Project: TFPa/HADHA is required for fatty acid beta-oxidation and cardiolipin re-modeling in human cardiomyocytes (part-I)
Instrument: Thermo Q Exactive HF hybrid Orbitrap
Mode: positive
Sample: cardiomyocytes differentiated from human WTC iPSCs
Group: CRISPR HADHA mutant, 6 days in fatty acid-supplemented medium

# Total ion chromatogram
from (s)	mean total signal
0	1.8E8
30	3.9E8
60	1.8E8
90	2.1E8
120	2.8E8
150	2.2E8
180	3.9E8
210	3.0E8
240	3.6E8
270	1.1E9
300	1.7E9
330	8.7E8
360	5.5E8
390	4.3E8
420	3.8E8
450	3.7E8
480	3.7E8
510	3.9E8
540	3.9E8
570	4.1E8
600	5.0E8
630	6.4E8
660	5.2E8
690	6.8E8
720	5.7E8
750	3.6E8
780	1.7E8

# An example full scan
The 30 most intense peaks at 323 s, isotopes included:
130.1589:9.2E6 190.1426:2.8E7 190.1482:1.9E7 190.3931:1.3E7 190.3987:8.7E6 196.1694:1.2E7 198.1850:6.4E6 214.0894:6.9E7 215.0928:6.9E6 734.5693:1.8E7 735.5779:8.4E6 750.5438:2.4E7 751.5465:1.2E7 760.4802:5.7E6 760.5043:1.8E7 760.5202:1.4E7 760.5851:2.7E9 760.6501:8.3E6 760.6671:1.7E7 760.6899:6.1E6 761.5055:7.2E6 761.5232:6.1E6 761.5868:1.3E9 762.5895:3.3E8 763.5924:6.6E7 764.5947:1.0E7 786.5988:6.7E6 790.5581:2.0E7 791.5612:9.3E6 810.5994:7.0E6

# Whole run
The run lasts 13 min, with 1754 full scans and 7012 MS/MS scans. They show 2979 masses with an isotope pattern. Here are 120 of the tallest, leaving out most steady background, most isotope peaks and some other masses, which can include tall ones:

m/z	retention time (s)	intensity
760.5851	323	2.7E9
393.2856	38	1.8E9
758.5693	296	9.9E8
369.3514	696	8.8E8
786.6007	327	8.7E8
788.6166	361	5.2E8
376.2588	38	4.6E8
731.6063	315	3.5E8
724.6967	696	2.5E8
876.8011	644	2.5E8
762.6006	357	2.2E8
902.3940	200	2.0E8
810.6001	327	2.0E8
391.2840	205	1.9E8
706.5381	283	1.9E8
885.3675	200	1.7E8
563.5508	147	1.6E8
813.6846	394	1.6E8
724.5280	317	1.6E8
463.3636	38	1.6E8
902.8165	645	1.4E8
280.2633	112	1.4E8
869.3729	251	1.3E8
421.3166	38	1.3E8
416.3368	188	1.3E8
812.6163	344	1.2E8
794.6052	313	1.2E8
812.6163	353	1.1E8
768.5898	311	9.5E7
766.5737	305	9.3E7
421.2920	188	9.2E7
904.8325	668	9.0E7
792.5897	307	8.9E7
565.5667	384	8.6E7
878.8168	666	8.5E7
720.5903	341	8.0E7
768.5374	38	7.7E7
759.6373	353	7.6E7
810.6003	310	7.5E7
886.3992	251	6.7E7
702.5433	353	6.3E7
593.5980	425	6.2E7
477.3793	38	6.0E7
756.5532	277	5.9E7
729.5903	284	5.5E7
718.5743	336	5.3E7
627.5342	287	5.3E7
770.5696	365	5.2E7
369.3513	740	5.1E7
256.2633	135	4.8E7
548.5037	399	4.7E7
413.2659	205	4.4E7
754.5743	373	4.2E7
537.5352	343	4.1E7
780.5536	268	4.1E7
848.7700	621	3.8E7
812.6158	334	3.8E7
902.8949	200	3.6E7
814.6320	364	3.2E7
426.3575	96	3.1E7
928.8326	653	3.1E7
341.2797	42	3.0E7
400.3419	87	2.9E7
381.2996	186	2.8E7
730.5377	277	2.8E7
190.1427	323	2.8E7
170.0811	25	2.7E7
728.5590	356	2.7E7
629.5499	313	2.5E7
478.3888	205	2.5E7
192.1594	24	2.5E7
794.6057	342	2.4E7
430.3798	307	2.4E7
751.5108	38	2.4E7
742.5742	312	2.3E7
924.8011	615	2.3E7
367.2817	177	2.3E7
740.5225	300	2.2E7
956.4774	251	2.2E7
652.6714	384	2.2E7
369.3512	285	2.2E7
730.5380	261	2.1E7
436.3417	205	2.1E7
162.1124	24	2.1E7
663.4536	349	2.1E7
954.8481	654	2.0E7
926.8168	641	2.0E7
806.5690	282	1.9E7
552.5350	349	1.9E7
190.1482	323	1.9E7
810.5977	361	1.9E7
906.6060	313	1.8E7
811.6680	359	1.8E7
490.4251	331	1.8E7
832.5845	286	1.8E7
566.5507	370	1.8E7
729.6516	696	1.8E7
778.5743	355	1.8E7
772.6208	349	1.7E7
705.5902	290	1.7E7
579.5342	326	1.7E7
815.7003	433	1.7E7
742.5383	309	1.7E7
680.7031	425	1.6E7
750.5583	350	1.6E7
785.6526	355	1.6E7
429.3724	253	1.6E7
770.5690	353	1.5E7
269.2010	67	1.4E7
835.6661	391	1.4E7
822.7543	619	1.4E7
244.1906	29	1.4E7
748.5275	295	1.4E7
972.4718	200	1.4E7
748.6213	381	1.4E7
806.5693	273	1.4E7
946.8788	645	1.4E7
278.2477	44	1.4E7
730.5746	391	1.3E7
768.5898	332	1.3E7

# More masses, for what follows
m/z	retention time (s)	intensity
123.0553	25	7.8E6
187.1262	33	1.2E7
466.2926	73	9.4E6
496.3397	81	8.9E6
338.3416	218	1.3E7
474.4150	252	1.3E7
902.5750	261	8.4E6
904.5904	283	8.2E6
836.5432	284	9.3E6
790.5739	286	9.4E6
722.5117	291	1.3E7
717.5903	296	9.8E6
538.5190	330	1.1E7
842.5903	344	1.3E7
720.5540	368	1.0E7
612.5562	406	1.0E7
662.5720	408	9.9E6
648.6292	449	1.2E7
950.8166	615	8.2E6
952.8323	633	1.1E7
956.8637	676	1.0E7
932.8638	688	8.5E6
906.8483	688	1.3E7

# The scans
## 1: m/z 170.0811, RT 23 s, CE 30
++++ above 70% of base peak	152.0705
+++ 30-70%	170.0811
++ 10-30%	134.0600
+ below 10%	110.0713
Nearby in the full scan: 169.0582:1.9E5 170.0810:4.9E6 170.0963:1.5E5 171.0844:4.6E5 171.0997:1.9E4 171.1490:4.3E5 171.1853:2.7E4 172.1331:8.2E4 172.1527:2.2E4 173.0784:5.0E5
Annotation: [M+H]+ of C8H11NO3: pyridoxine, Cc1ncc(CO)c(CO)c1O. Likely class: Pyridines and derivatives.
Candidates for C8H11NO3 [M+H]+, with the chance of each:
- 91% pyridoxine, Cc1ncc(CO)c(CO)c1O
- 9% none of these
Peaks:
- 170.0811 = precursor
- 152.0705 = C8H10NO2+
- 134.0600 = C8H8NO+

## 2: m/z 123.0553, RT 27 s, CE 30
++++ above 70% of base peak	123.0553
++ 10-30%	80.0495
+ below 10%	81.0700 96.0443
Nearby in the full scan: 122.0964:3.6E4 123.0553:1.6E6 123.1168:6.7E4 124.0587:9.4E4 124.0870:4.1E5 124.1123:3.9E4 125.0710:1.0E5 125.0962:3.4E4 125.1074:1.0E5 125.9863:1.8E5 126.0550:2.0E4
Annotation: [M+H]+ of C6H6N2O, probably Nicotinamide, NC(=O)c1cccnc1. Likely class: Pyridines and derivatives.
Candidates for C6H6N2O [M+H]+, with the chance of each:
- 89% Nicotinamide, NC(=O)c1cccnc1
- 5% Isonicotinamide, NC(=O)c1ccncc1
- 6% none of these
Peaks:
- 123.0553 = precursor
- 96.0443 = C5H6NO+
- 80.0495 = C5H6N+

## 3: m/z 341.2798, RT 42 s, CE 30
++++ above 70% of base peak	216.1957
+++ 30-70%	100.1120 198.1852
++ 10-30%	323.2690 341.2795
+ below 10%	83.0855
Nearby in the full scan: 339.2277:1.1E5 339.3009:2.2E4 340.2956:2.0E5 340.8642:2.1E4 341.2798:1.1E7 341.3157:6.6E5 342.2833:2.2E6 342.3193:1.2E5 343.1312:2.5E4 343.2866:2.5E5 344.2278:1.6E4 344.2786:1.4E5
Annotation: Level 2: CUDA (internal standard) | C19H36N2O3 | [M+H]+ | O=C(O)CCCCCCCCCCCN=C(O)NC1CCCCC1 Chain isomers are possible.
Peaks:
- 341.2795 = precursor
- 323.2690 = C19H35N2O2+
- 216.1957 = C12H26NO2+
- 198.1852 = C12H24NO+
- 100.1120 = C6H14N+
- 83.0855 = C6H11+

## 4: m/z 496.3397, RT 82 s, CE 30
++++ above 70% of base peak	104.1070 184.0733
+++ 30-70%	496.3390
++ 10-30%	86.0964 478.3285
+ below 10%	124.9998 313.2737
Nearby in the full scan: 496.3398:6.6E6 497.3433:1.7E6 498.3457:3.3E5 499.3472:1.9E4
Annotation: lysophosphatidylcholine; LPC 16:0; C24H50NO7P; [M+H]+.
Peaks:
- 496.3390 = precursor
- 478.3285 = C24H49NO6P+
- 184.0733 = C5H15NO4P+
- 124.9998 = C2H6O4P+
- 104.1070 = C5H14NO+
- 86.0964 = C5H12N+

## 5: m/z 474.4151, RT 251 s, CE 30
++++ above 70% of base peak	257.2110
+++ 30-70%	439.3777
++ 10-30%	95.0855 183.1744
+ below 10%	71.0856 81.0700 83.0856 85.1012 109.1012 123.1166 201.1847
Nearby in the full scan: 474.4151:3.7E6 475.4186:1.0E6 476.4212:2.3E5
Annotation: Level 3: DG 12:0_12:0 | C27H52O5 | [M+NH4]+. Branching and the place of the chain on the backbone are not determined.
Peaks:
- 439.3777 = C27H51O4+
- 257.2110 = C15H29O3+
- 201.1847 = C12H25O2+
- 183.1744 = C12H23O+
- 109.1012 = C8H13+
- 95.0855 = C7H11+
- 85.1012 = C6H13+
- 83.0856 = C6H11+
- 71.0856 = C5H11+

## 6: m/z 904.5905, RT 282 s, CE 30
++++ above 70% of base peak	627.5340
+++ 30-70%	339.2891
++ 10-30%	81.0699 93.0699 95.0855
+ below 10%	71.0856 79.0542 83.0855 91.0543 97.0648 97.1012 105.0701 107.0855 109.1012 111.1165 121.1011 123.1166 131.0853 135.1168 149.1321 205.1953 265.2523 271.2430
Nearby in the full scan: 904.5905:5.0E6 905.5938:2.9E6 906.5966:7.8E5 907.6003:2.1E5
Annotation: Fragments are those of a phosphatidylinositol. Mass fits PI 38:4, C47H83O13P, as [M+NH4]+.
Peaks:
- 627.5340 = C41H71O4+
- 339.2891 = C21H39O3+
- 135.1168 = C10H15+
- 121.1011 = C9H13+
- 109.1012 = C8H13+
- 107.0855 = C8H11+
- 97.1012 = C7H13+
- 95.0855 = C7H11+
- 93.0699 = C7H9+
- 83.0855 = C6H11+
- 81.0699 = C6H9+
- 79.0542 = C6H7+

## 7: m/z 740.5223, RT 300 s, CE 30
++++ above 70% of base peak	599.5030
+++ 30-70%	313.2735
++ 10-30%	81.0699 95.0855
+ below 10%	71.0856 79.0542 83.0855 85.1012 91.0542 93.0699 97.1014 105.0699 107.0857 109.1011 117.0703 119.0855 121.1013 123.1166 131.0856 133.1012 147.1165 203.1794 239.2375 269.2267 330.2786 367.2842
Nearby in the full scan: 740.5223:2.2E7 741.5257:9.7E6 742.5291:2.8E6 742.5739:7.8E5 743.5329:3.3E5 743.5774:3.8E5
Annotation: phosphatidylethanolamine; PE 36:4; C41H74NO8P; [M+H]+.
Peaks:
- 599.5030 = C39H67O4+
- 330.2786 = C22H36NO+
- 313.2735 = C19H37O3+
- 203.1794 = C15H23+
- 133.1012 = C10H13+
- 119.0855 = C9H11+
- 109.1011 = C8H13+
- 105.0699 = C8H9+
- 95.0855 = C7H11+
- 93.0699 = C7H9+
- 91.0542 = C7H7+
- 85.1012 = C6H13+
- 83.0855 = C6H11+
- 81.0699 = C6H9+
- 79.0542 = C6H7+
- 71.0856 = C5H11+

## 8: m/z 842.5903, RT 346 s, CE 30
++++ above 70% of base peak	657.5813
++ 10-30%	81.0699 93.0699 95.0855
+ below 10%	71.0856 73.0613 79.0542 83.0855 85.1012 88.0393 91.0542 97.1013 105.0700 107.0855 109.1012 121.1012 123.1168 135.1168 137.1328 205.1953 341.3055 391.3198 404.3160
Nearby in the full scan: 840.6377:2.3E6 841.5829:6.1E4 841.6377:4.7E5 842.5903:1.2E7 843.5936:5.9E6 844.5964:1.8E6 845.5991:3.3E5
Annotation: [M+H]+ of PS 40:3, C46H84NO10P (rule-based lipid annotation). Sum composition; the individual chains are not resolved.
Peaks:
- 657.5813 = C43H77O4+
- 341.3055 = C21H41O3+
- 135.1168 = C10H15+
- 121.1012 = C9H13+
- 109.1012 = C8H13+
- 107.0855 = C8H11+
- 97.1013 = C7H13+
- 95.0855 = C7H11+
- 93.0699 = C7H9+
- 85.1012 = C6H13+
- 83.0855 = C6H11+
- 81.0699 = C6H9+
- 79.0542 = C6H7+
- 71.0856 = C5H11+

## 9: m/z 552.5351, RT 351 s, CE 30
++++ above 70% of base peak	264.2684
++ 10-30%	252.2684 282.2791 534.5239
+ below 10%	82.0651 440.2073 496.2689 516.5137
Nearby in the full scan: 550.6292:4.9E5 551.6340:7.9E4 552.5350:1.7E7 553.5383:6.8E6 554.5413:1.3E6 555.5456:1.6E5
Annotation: ceramide; Cer 18:1;O2/17:0; C35H69NO3; [M+H]+.
Peaks:
- 534.5239 = C35H68NO2+
- 282.2791 = C18H36NO+
- 264.2684 = C18H34N+
- 252.2684 = C17H34N+

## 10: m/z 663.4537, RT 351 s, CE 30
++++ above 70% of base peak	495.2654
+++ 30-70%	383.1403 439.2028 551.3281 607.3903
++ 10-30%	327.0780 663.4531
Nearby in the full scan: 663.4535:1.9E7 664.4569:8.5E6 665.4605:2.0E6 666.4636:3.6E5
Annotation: Level 2: Tris(2,4-di-tert-butylphenyl)phosphate | C42H63O4P | [M+H]+ | CC(C)(C)c1ccc(OP(=O)(Oc2ccc(C(C)(C)C)cc2C(C)(C)C)Oc2ccc(C(C)(C)C)cc2C(C)(C)C)c(C(C)(C)C)c1.
Peaks:
- 663.4531 = precursor
- 607.3903 = C38H56O4P+
- 551.3281 = C34H48O4P+
- 495.2654 = C30H40O4P+
- 439.2028 = C26H32O4P+
- 383.1403 = C22H24O4P+

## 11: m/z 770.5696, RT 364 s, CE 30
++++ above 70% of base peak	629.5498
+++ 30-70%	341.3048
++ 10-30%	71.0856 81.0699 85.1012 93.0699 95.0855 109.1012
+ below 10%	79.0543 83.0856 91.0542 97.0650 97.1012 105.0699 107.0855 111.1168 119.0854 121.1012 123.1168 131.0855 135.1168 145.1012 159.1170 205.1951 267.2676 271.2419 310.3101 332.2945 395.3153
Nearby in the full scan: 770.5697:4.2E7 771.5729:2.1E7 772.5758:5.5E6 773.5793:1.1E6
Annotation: Fragments are those of a phosphatidylethanolamine. Mass fits PE 38:3, C43H80NO8P, as [M+H]+. Sum composition; the individual chains are not resolved.
Peaks:
- 629.5498 = C41H73O4+
- 341.3048 = C21H41O3+
- 332.2945 = C22H38NO+
- 205.1951 = C15H25+
- 135.1168 = C10H15+
- 123.1168 = C9H15+
- 121.1012 = C9H13+
- 109.1012 = C8H13+
- 107.0855 = C8H11+
- 97.1012 = C7H13+
- 95.0855 = C7H11+
- 93.0699 = C7H9+
- 91.0542 = C7H7+
- 85.1012 = C6H13+
- 83.0856 = C6H11+
- 81.0699 = C6H9+
- 79.0543 = C6H7+
- 71.0856 = C5H11+

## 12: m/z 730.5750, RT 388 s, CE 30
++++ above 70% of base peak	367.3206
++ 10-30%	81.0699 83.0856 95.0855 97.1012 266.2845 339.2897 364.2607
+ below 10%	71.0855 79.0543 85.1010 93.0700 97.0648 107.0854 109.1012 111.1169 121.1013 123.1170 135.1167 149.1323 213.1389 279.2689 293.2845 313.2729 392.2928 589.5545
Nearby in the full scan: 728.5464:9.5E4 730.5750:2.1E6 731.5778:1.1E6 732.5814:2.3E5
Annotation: [M+H]+ of PE O-36:2, C41H80NO7P.
Peaks:
- 589.5545 = C39H73O3+
- 367.3206 = C23H43O3+
- 364.2607 = C18H39NO4P+
- 339.2897 = C21H39O3+
- 313.2729 = C19H37O3+
- 279.2689 = C19H35O+
- 266.2845 = C18H36N+
- 135.1167 = C10H15+
- 123.1170 = C9H15+
- 121.1013 = C9H13+
- 109.1012 = C8H13+
- 97.1012 = C7H13+
- 97.0648 = C6H9O+
- 95.0855 = C7H11+
- 93.0700 = C7H9+
- 83.0856 = C6H11+
- 81.0699 = C6H9+

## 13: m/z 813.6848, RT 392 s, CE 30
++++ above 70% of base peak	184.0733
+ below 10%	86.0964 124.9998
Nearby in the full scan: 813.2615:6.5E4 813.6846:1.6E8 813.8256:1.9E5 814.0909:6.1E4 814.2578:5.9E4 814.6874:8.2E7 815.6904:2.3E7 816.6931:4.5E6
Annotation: [M+H]+ of SM 42:2;O2, C47H93N2O6P.
Peaks:
- 184.0733 = C5H15NO4P+
- 124.9998 = C2H6O4P+
- 86.0964 = C5H12N+

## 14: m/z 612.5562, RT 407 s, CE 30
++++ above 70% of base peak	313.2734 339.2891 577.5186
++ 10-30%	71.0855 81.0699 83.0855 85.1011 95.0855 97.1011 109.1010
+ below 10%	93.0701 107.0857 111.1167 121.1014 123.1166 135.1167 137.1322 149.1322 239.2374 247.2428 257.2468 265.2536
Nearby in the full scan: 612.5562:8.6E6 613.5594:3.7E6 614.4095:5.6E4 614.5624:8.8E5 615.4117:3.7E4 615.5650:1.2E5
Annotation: The fragments point to diacylglycerol: DG 16:0_18:1, C37H70O5, [M+NH4]+.
Peaks:
- 577.5186 = C37H69O4+
- 339.2891 = C21H39O3+
- 313.2734 = C19H37O3+
- 135.1167 = C10H15+
- 123.1166 = C9H15+
- 121.1014 = C9H13+
- 111.1167 = C8H15+
- 109.1010 = C8H13+
- 97.1011 = C7H13+
- 95.0855 = C7H11+
- 85.1011 = C6H13+
- 83.0855 = C6H11+
- 81.0699 = C6H9+
- 71.0855 = C5H11+

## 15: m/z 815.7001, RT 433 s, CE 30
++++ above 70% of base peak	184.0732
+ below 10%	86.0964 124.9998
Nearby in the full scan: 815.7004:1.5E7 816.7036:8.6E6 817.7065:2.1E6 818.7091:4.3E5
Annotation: [M+H]+ of SM 42:1;O2, C47H95N2O6P.
Peaks:
- 184.0732 = C5H15NO4P+
- 124.9998 = C2H6O4P+
- 86.0964 = C5H12N+

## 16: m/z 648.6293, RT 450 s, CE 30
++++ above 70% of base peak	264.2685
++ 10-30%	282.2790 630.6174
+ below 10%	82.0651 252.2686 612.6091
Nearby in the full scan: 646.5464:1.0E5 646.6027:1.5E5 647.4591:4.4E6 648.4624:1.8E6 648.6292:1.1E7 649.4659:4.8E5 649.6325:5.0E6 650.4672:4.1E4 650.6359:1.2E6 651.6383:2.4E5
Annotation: Fragments are those of a ceramide. Mass fits Cer 18:1;O2/24:1, C42H81NO3, as [M+H]+.
Peaks:
- 630.6174 = C42H80NO2+
- 282.2790 = C18H36NO+
- 264.2685 = C18H34N+
- 252.2686 = C17H34N+

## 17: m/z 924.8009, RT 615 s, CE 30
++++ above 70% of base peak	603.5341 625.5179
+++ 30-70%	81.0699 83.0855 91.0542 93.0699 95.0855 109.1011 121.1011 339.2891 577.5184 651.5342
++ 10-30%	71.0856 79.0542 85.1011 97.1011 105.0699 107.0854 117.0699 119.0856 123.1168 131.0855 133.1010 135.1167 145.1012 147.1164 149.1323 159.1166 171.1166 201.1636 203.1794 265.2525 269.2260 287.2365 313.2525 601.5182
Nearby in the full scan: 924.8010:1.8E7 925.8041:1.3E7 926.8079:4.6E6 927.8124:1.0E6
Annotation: [M+NH4]+ of TG 56:6, C59H102O6 (rule-based lipid annotation).
Peaks:
- 651.5342 = C43H71O4+
- 625.5179 = C41H69O4+
- 603.5341 = C39H71O4+
- 601.5182 = C39H69O4+
- 577.5184 = C37H69O4+
- 339.2891 = C21H39O3+
- 313.2525 = C22H33O+
- 287.2365 = C20H31O+
- 269.2260 = C20H29+
- 265.2525 = C18H33O+
- 203.1794 = C15H23+
- 201.1636 = C15H21+
- 171.1166 = C13H15+
- 159.1166 = C12H15+
- 149.1323 = C11H17+
- 147.1164 = C11H15+
- 145.1012 = C11H13+
- 135.1167 = C10H15+
- 133.1010 = C10H13+
- 131.0855 = C10H11+
- 123.1168 = C9H15+
- 121.1011 = C9H13+
- 119.0856 = C9H11+
- 117.0699 = C9H9+
- 109.1011 = C8H13+
- 107.0854 = C8H11+
- 105.0699 = C8H9+
- 97.1011 = C7H13+
- 95.0855 = C7H11+
- 93.0699 = C7H9+
- 91.0542 = C7H7+
- 85.1011 = C6H13+
- 83.0855 = C6H11+
- 81.0699 = C6H9+
- 79.0542 = C6H7+
- 71.0856 = C5H11+

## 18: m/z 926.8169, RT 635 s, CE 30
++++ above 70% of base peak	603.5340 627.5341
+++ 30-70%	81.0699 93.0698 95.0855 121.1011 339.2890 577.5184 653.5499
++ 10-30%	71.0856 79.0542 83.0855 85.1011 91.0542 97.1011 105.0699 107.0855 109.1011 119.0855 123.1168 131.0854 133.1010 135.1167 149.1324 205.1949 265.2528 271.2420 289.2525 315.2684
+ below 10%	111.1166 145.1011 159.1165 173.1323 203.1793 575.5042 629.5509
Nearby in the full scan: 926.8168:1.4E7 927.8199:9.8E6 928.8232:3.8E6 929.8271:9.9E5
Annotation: [M+NH4]+ of TG 56:5, C59H104O6 (rule-based lipid annotation).
Peaks:
- 653.5499 = C43H73O4+
- 629.5509 = C41H73O4+
- 627.5341 = C41H71O4+
- 603.5340 = C39H71O4+
- 577.5184 = C37H69O4+
- 575.5042 = C37H67O4+
- 339.2890 = C21H39O3+
- 315.2684 = C22H35O+
- 289.2525 = C20H33O+
- 271.2420 = C20H31+
- 265.2528 = C18H33O+
- 205.1949 = C15H25+
- 203.1793 = C15H23+
- 173.1323 = C13H17+
- 159.1165 = C12H15+
- 149.1324 = C11H17+
- 145.1011 = C11H13+
- 135.1167 = C10H15+
- 133.1010 = C10H13+
- 131.0854 = C10H11+
- 123.1168 = C9H15+
- 121.1011 = C9H13+
- 119.0855 = C9H11+
- 111.1166 = C8H15+
- 109.1011 = C8H13+
- 107.0855 = C8H11+
- 105.0699 = C8H9+
- 97.1011 = C7H13+
- 95.0855 = C7H11+
- 93.0698 = C7H9+
- 91.0542 = C7H7+
- 85.1011 = C6H13+
- 83.0855 = C6H11+
- 81.0699 = C6H9+
- 79.0542 = C6H7+
- 71.0856 = C5H11+

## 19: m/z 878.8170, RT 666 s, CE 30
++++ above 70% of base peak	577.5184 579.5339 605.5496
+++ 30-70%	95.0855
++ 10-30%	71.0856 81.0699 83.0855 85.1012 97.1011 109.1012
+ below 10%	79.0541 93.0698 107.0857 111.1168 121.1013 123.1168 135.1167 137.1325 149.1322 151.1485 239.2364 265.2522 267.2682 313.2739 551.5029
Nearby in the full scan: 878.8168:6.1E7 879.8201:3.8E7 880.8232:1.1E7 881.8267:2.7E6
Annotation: triacylglycerol; TG 52:1; C55H104O6; [M+NH4]+. Sum composition; the individual chains are not resolved.
Peaks:
- 605.5496 = C39H73O4+
- 579.5339 = C37H71O4+
- 577.5184 = C37H69O4+
- 551.5029 = C35H67O4+
- 265.2522 = C18H33O+
- 239.2364 = C16H31O+
- 135.1167 = C10H15+
- 123.1168 = C9H15+
- 121.1013 = C9H13+
- 111.1168 = C8H15+
- 109.1012 = C8H13+
- 97.1011 = C7H13+
- 95.0855 = C7H11+
- 85.1012 = C6H13+
- 83.0855 = C6H11+
- 81.0699 = C6H9+
- 71.0856 = C5H11+

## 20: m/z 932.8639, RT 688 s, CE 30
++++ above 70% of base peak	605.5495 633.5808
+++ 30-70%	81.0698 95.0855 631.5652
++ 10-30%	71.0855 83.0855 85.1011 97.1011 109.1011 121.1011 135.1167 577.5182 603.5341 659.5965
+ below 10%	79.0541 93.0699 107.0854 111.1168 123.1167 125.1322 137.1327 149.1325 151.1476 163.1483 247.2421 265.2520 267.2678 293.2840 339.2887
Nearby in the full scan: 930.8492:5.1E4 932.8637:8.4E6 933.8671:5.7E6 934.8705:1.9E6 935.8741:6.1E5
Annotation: [M+NH4]+ of TG 56:2, C59H110O6 (rule-based lipid annotation).
Peaks:
- 659.5965 = C43H79O4+
- 633.5808 = C41H77O4+
- 631.5652 = C41H75O4+
- 605.5495 = C39H73O4+
- 603.5341 = C39H71O4+
- 577.5182 = C37H69O4+
- 293.2840 = C20H37O+
- 265.2520 = C18H33O+
- 149.1325 = C11H17+
- 137.1327 = C10H17+
- 135.1167 = C10H15+
- 123.1167 = C9H15+
- 121.1011 = C9H13+
- 111.1168 = C8H15+
- 109.1011 = C8H13+
- 107.0854 = C8H11+
- 97.1011 = C7H13+
- 95.0855 = C7H11+
- 93.0699 = C7H9+
- 85.1011 = C6H13+
- 83.0855 = C6H11+
- 81.0698 = C6H9+
- 79.0541 = C6H7+
- 71.0855 = C5H11+

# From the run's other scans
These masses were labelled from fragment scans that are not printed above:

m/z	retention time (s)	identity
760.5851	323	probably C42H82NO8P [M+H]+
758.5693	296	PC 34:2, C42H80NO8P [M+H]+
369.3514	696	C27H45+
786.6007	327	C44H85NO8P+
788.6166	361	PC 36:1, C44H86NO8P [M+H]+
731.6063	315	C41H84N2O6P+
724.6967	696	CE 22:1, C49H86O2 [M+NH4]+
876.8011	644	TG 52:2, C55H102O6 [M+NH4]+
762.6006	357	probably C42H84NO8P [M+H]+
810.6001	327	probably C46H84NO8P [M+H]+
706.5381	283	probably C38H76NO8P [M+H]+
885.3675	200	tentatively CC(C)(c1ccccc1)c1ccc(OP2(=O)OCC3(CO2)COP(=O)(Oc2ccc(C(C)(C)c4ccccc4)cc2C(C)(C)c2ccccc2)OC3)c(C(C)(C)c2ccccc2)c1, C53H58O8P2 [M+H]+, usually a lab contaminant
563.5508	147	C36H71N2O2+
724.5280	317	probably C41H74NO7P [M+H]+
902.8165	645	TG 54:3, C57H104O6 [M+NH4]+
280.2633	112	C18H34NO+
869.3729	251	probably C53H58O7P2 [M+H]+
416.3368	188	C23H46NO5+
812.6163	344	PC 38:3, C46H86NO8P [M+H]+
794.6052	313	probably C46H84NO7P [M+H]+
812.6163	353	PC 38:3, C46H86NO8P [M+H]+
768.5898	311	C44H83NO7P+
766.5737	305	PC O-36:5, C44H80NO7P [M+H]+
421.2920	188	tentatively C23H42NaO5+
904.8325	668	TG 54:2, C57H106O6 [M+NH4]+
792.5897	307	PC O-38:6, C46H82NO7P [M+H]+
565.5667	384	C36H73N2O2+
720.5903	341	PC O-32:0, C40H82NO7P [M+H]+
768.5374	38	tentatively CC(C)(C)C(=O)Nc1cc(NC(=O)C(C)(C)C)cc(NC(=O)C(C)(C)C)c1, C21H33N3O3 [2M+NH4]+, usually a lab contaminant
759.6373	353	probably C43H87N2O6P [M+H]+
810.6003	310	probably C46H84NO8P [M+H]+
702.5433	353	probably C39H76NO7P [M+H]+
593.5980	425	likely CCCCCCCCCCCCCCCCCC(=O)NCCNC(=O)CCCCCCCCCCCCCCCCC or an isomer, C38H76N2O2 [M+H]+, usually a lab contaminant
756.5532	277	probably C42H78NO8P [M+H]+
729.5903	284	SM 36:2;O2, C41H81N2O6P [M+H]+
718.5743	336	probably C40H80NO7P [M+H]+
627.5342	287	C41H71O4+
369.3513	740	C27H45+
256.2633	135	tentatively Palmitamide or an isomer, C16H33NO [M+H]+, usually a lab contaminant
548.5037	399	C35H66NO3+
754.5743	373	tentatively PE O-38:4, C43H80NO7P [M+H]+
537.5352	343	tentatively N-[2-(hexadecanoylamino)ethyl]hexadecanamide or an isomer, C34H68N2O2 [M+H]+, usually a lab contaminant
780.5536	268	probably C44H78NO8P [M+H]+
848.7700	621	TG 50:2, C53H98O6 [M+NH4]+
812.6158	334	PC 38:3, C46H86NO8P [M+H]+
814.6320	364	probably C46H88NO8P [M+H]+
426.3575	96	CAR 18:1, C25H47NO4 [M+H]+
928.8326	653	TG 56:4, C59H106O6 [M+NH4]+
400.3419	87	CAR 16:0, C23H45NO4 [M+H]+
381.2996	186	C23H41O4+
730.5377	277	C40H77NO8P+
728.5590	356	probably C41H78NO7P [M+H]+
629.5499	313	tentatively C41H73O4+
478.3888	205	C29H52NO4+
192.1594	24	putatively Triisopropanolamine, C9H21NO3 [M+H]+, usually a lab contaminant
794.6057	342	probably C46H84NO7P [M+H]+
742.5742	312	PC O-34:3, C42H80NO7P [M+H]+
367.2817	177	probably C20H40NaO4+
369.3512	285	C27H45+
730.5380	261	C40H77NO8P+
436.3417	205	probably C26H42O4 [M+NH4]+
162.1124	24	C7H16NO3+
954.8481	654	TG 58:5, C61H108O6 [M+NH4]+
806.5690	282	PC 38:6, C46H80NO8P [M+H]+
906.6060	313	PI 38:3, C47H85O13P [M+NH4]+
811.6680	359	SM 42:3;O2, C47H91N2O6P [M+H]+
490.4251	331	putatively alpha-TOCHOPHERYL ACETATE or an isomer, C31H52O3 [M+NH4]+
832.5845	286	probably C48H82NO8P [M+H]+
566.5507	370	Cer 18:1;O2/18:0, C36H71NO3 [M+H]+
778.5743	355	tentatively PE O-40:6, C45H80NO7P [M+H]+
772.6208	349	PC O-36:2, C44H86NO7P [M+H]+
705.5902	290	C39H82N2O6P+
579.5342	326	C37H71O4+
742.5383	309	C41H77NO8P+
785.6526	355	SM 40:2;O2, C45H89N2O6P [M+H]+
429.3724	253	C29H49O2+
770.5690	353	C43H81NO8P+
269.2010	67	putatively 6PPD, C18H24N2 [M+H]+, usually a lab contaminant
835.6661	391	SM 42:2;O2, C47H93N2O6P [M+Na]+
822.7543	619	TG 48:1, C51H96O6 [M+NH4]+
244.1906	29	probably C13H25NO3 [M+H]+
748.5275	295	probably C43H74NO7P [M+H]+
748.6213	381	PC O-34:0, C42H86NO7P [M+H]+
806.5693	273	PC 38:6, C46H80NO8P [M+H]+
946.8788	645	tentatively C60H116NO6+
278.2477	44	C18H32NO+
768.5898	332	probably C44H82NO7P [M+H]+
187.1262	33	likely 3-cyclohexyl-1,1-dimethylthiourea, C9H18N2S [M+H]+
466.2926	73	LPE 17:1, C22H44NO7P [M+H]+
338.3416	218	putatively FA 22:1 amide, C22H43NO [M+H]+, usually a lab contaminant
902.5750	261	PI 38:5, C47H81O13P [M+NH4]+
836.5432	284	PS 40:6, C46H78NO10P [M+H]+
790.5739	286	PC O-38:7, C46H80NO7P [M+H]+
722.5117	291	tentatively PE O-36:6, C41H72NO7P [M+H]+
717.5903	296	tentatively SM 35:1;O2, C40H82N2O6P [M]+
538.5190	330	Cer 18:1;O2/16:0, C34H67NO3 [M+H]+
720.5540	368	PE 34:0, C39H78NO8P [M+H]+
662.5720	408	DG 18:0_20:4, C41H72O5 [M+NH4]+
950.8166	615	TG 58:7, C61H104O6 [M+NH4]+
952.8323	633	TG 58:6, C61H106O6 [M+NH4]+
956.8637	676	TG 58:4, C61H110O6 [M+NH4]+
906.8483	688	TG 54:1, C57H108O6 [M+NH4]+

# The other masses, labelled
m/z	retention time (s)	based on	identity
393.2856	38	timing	probably [M+NH4]+ of the molecule that gives 768.5374 (C21H33N3O3), usually a lab contaminant
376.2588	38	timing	probably [M+H]+ of the molecule that gives 768.5374 (C21H33N3O3), usually a lab contaminant
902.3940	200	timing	probably [M+NH4]+ of the molecule that gives 885.3675 (C53H58O8P2), usually a lab contaminant
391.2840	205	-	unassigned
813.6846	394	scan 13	SM 42:2;O2, C47H93N2O6P [M+H]+
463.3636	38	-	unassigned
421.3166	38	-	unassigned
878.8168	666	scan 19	TG 52:1, C55H104O6 [M+NH4]+
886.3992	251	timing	probably [M+NH4]+ of the molecule that gives 869.3729 (C53H58O7P2)
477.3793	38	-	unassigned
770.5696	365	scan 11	PE 38:3, C43H80NO8P [M+H]+
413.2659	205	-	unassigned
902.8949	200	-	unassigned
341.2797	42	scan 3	putatively CUDA (internal standard) or an isomer, C19H36N2O3 [M+H]+, often an added standard
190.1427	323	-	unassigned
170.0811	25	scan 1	pyridoxine, C8H11NO3 [M+H]+
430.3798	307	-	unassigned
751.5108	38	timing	probably [2M+H]+ of the molecule that gives 768.5374 (C21H33N3O3), usually a lab contaminant
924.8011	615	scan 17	TG 56:6, C59H102O6 [M+NH4]+
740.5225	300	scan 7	PE 36:4, C41H74NO8P [M+H]+
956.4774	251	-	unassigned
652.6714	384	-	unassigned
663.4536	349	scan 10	putatively Tris(2,4-di-tert-butylphenyl)phosphate, C42H63O4P [M+H]+, usually a lab contaminant
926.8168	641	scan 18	TG 56:5, C59H104O6 [M+NH4]+
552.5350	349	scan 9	Cer 18:1;O2/17:0, C35H69NO3 [M+H]+
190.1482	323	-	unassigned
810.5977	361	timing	probably [M+Na]+ of the molecule that gives 788.6166 (PC 36:1)
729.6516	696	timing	probably [M+Na]+ of the molecule that gives 724.6967 (CE 22:1)
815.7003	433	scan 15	SM 42:1;O2, C47H95N2O6P [M+H]+
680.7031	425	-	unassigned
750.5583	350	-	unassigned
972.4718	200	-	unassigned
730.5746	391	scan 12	PE O-36:2, C41H80NO7P [M+H]+
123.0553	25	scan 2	likely Nicotinamide, C6H6N2O [M+H]+
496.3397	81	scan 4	LPC 16:0, C24H50NO7P [M+H]+
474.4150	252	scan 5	DG 12:0_12:0, C27H52O5 [M+NH4]+
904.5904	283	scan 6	PI 38:4, C47H83O13P [M+NH4]+
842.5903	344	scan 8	PS 40:3, C46H84NO10P [M+H]+
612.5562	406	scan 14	DG 16:0_18:1, C37H70O5 [M+NH4]+
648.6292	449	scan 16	Cer 18:1;O2/24:1, C42H81NO3 [M+H]+
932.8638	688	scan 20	TG 56:2, C59H110O6 [M+NH4]+

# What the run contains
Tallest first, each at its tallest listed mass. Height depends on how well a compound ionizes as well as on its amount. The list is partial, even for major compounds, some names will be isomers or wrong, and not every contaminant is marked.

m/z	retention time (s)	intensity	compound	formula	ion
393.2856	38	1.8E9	tentatively CC(C)(C)C(=O)Nc1cc(NC(=O)C(C)(C)C)cc(NC(=O)C(C)(C)C)c1, usually a lab contaminant	C21H33N3O3	probably [M+NH4]+
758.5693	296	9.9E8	PC 34:2	C42H80NO8P	[M+H]+
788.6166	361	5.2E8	PC 36:1	C44H86NO8P	[M+H]+
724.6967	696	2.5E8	CE 22:1	C49H86O2	[M+NH4]+
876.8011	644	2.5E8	TG 52:2	C55H102O6	[M+NH4]+
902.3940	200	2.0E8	tentatively CC(C)(c1ccccc1)c1ccc(OP2(=O)OCC3(CO2)COP(=O)(Oc2ccc(C(C)(C)c4ccccc4)cc2C(C)(C)c2ccccc2)OC3)c(C(C)(C)c2ccccc2)c1, usually a lab contaminant	C53H58O8P2	probably [M+NH4]+
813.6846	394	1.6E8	SM 42:2;O2	C47H93N2O6P	[M+H]+
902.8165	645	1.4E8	TG 54:3	C57H104O6	[M+NH4]+
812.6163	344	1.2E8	PC 38:3	C46H86NO8P	[M+H]+
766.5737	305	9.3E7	PC O-36:5	C44H80NO7P	[M+H]+
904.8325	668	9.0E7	TG 54:2	C57H106O6	[M+NH4]+
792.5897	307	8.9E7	PC O-38:6	C46H82NO7P	[M+H]+
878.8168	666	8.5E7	TG 52:1	C55H104O6	[M+NH4]+
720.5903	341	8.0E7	PC O-32:0	C40H82NO7P	[M+H]+
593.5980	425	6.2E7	likely CCCCCCCCCCCCCCCCCC(=O)NCCNC(=O)CCCCCCCCCCCCCCCCC or an isomer, usually a lab contaminant	C38H76N2O2	[M+H]+
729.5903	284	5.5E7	SM 36:2;O2	C41H81N2O6P	[M+H]+
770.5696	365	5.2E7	PE 38:3	C43H80NO8P	[M+H]+
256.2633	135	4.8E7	tentatively Palmitamide or an isomer, usually a lab contaminant	C16H33NO	[M+H]+
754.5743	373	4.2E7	tentatively PE O-38:4	C43H80NO7P	[M+H]+
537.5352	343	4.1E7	tentatively N-[2-(hexadecanoylamino)ethyl]hexadecanamide or an isomer, usually a lab contaminant	C34H68N2O2	[M+H]+
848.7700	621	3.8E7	TG 50:2	C53H98O6	[M+NH4]+
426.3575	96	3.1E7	CAR 18:1	C25H47NO4	[M+H]+
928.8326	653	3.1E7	TG 56:4	C59H106O6	[M+NH4]+
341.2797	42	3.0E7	putatively CUDA (internal standard) or an isomer, often an added standard	C19H36N2O3	[M+H]+
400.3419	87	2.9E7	CAR 16:0	C23H45NO4	[M+H]+
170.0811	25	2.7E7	pyridoxine	C8H11NO3	[M+H]+
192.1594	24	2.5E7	putatively Triisopropanolamine, usually a lab contaminant	C9H21NO3	[M+H]+
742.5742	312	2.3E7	PC O-34:3	C42H80NO7P	[M+H]+
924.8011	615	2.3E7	TG 56:6	C59H102O6	[M+NH4]+
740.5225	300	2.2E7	PE 36:4	C41H74NO8P	[M+H]+
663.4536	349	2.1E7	putatively Tris(2,4-di-tert-butylphenyl)phosphate, usually a lab contaminant	C42H63O4P	[M+H]+
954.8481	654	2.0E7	TG 58:5	C61H108O6	[M+NH4]+
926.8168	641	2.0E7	TG 56:5	C59H104O6	[M+NH4]+
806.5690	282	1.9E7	PC 38:6	C46H80NO8P	[M+H]+
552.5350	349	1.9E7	Cer 18:1;O2/17:0	C35H69NO3	[M+H]+
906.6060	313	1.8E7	PI 38:3	C47H85O13P	[M+NH4]+
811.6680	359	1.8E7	SM 42:3;O2	C47H91N2O6P	[M+H]+
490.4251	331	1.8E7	putatively alpha-TOCHOPHERYL ACETATE or an isomer	C31H52O3	[M+NH4]+
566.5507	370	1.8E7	Cer 18:1;O2/18:0	C36H71NO3	[M+H]+
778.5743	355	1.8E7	tentatively PE O-40:6	C45H80NO7P	[M+H]+
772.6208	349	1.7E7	PC O-36:2	C44H86NO7P	[M+H]+
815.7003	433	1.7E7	SM 42:1;O2	C47H95N2O6P	[M+H]+
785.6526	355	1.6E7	SM 40:2;O2	C45H89N2O6P	[M+H]+
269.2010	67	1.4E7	putatively 6PPD, usually a lab contaminant	C18H24N2	[M+H]+
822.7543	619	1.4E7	TG 48:1	C51H96O6	[M+NH4]+
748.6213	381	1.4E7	PC O-34:0	C42H86NO7P	[M+H]+
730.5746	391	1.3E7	PE O-36:2	C41H80NO7P	[M+H]+
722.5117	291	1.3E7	tentatively PE O-36:6	C41H72NO7P	[M+H]+
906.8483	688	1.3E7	TG 54:1	C57H108O6	[M+NH4]+
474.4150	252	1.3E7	DG 12:0_12:0	C27H52O5	[M+NH4]+
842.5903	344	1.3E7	PS 40:3	C46H84NO10P	[M+H]+
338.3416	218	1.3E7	putatively FA 22:1 amide, usually a lab contaminant	C22H43NO	[M+H]+
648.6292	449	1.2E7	Cer 18:1;O2/24:1	C42H81NO3	[M+H]+
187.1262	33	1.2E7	likely 3-cyclohexyl-1,1-dimethylthiourea	C9H18N2S	[M+H]+
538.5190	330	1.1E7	Cer 18:1;O2/16:0	C34H67NO3	[M+H]+
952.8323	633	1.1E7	TG 58:6	C61H106O6	[M+NH4]+
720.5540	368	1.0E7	PE 34:0	C39H78NO8P	[M+H]+
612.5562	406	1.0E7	DG 16:0_18:1	C37H70O5	[M+NH4]+
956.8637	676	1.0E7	TG 58:4	C61H110O6	[M+NH4]+
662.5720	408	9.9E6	DG 18:0_20:4	C41H72O5	[M+NH4]+
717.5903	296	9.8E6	tentatively SM 35:1;O2	C40H82N2O6P	[M]+
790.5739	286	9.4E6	PC O-38:7	C46H80NO7P	[M+H]+
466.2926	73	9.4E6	LPE 17:1	C22H44NO7P	[M+H]+
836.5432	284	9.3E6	PS 40:6	C46H78NO10P	[M+H]+
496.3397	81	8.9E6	LPC 16:0	C24H50NO7P	[M+H]+
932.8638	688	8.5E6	TG 56:2	C59H110O6	[M+NH4]+
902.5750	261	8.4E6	PI 38:5	C47H81O13P	[M+NH4]+
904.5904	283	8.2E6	PI 38:4	C47H83O13P	[M+NH4]+
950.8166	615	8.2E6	TG 58:7	C61H104O6	[M+NH4]+
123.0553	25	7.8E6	likely Nicotinamide	C6H6N2O	[M+H]+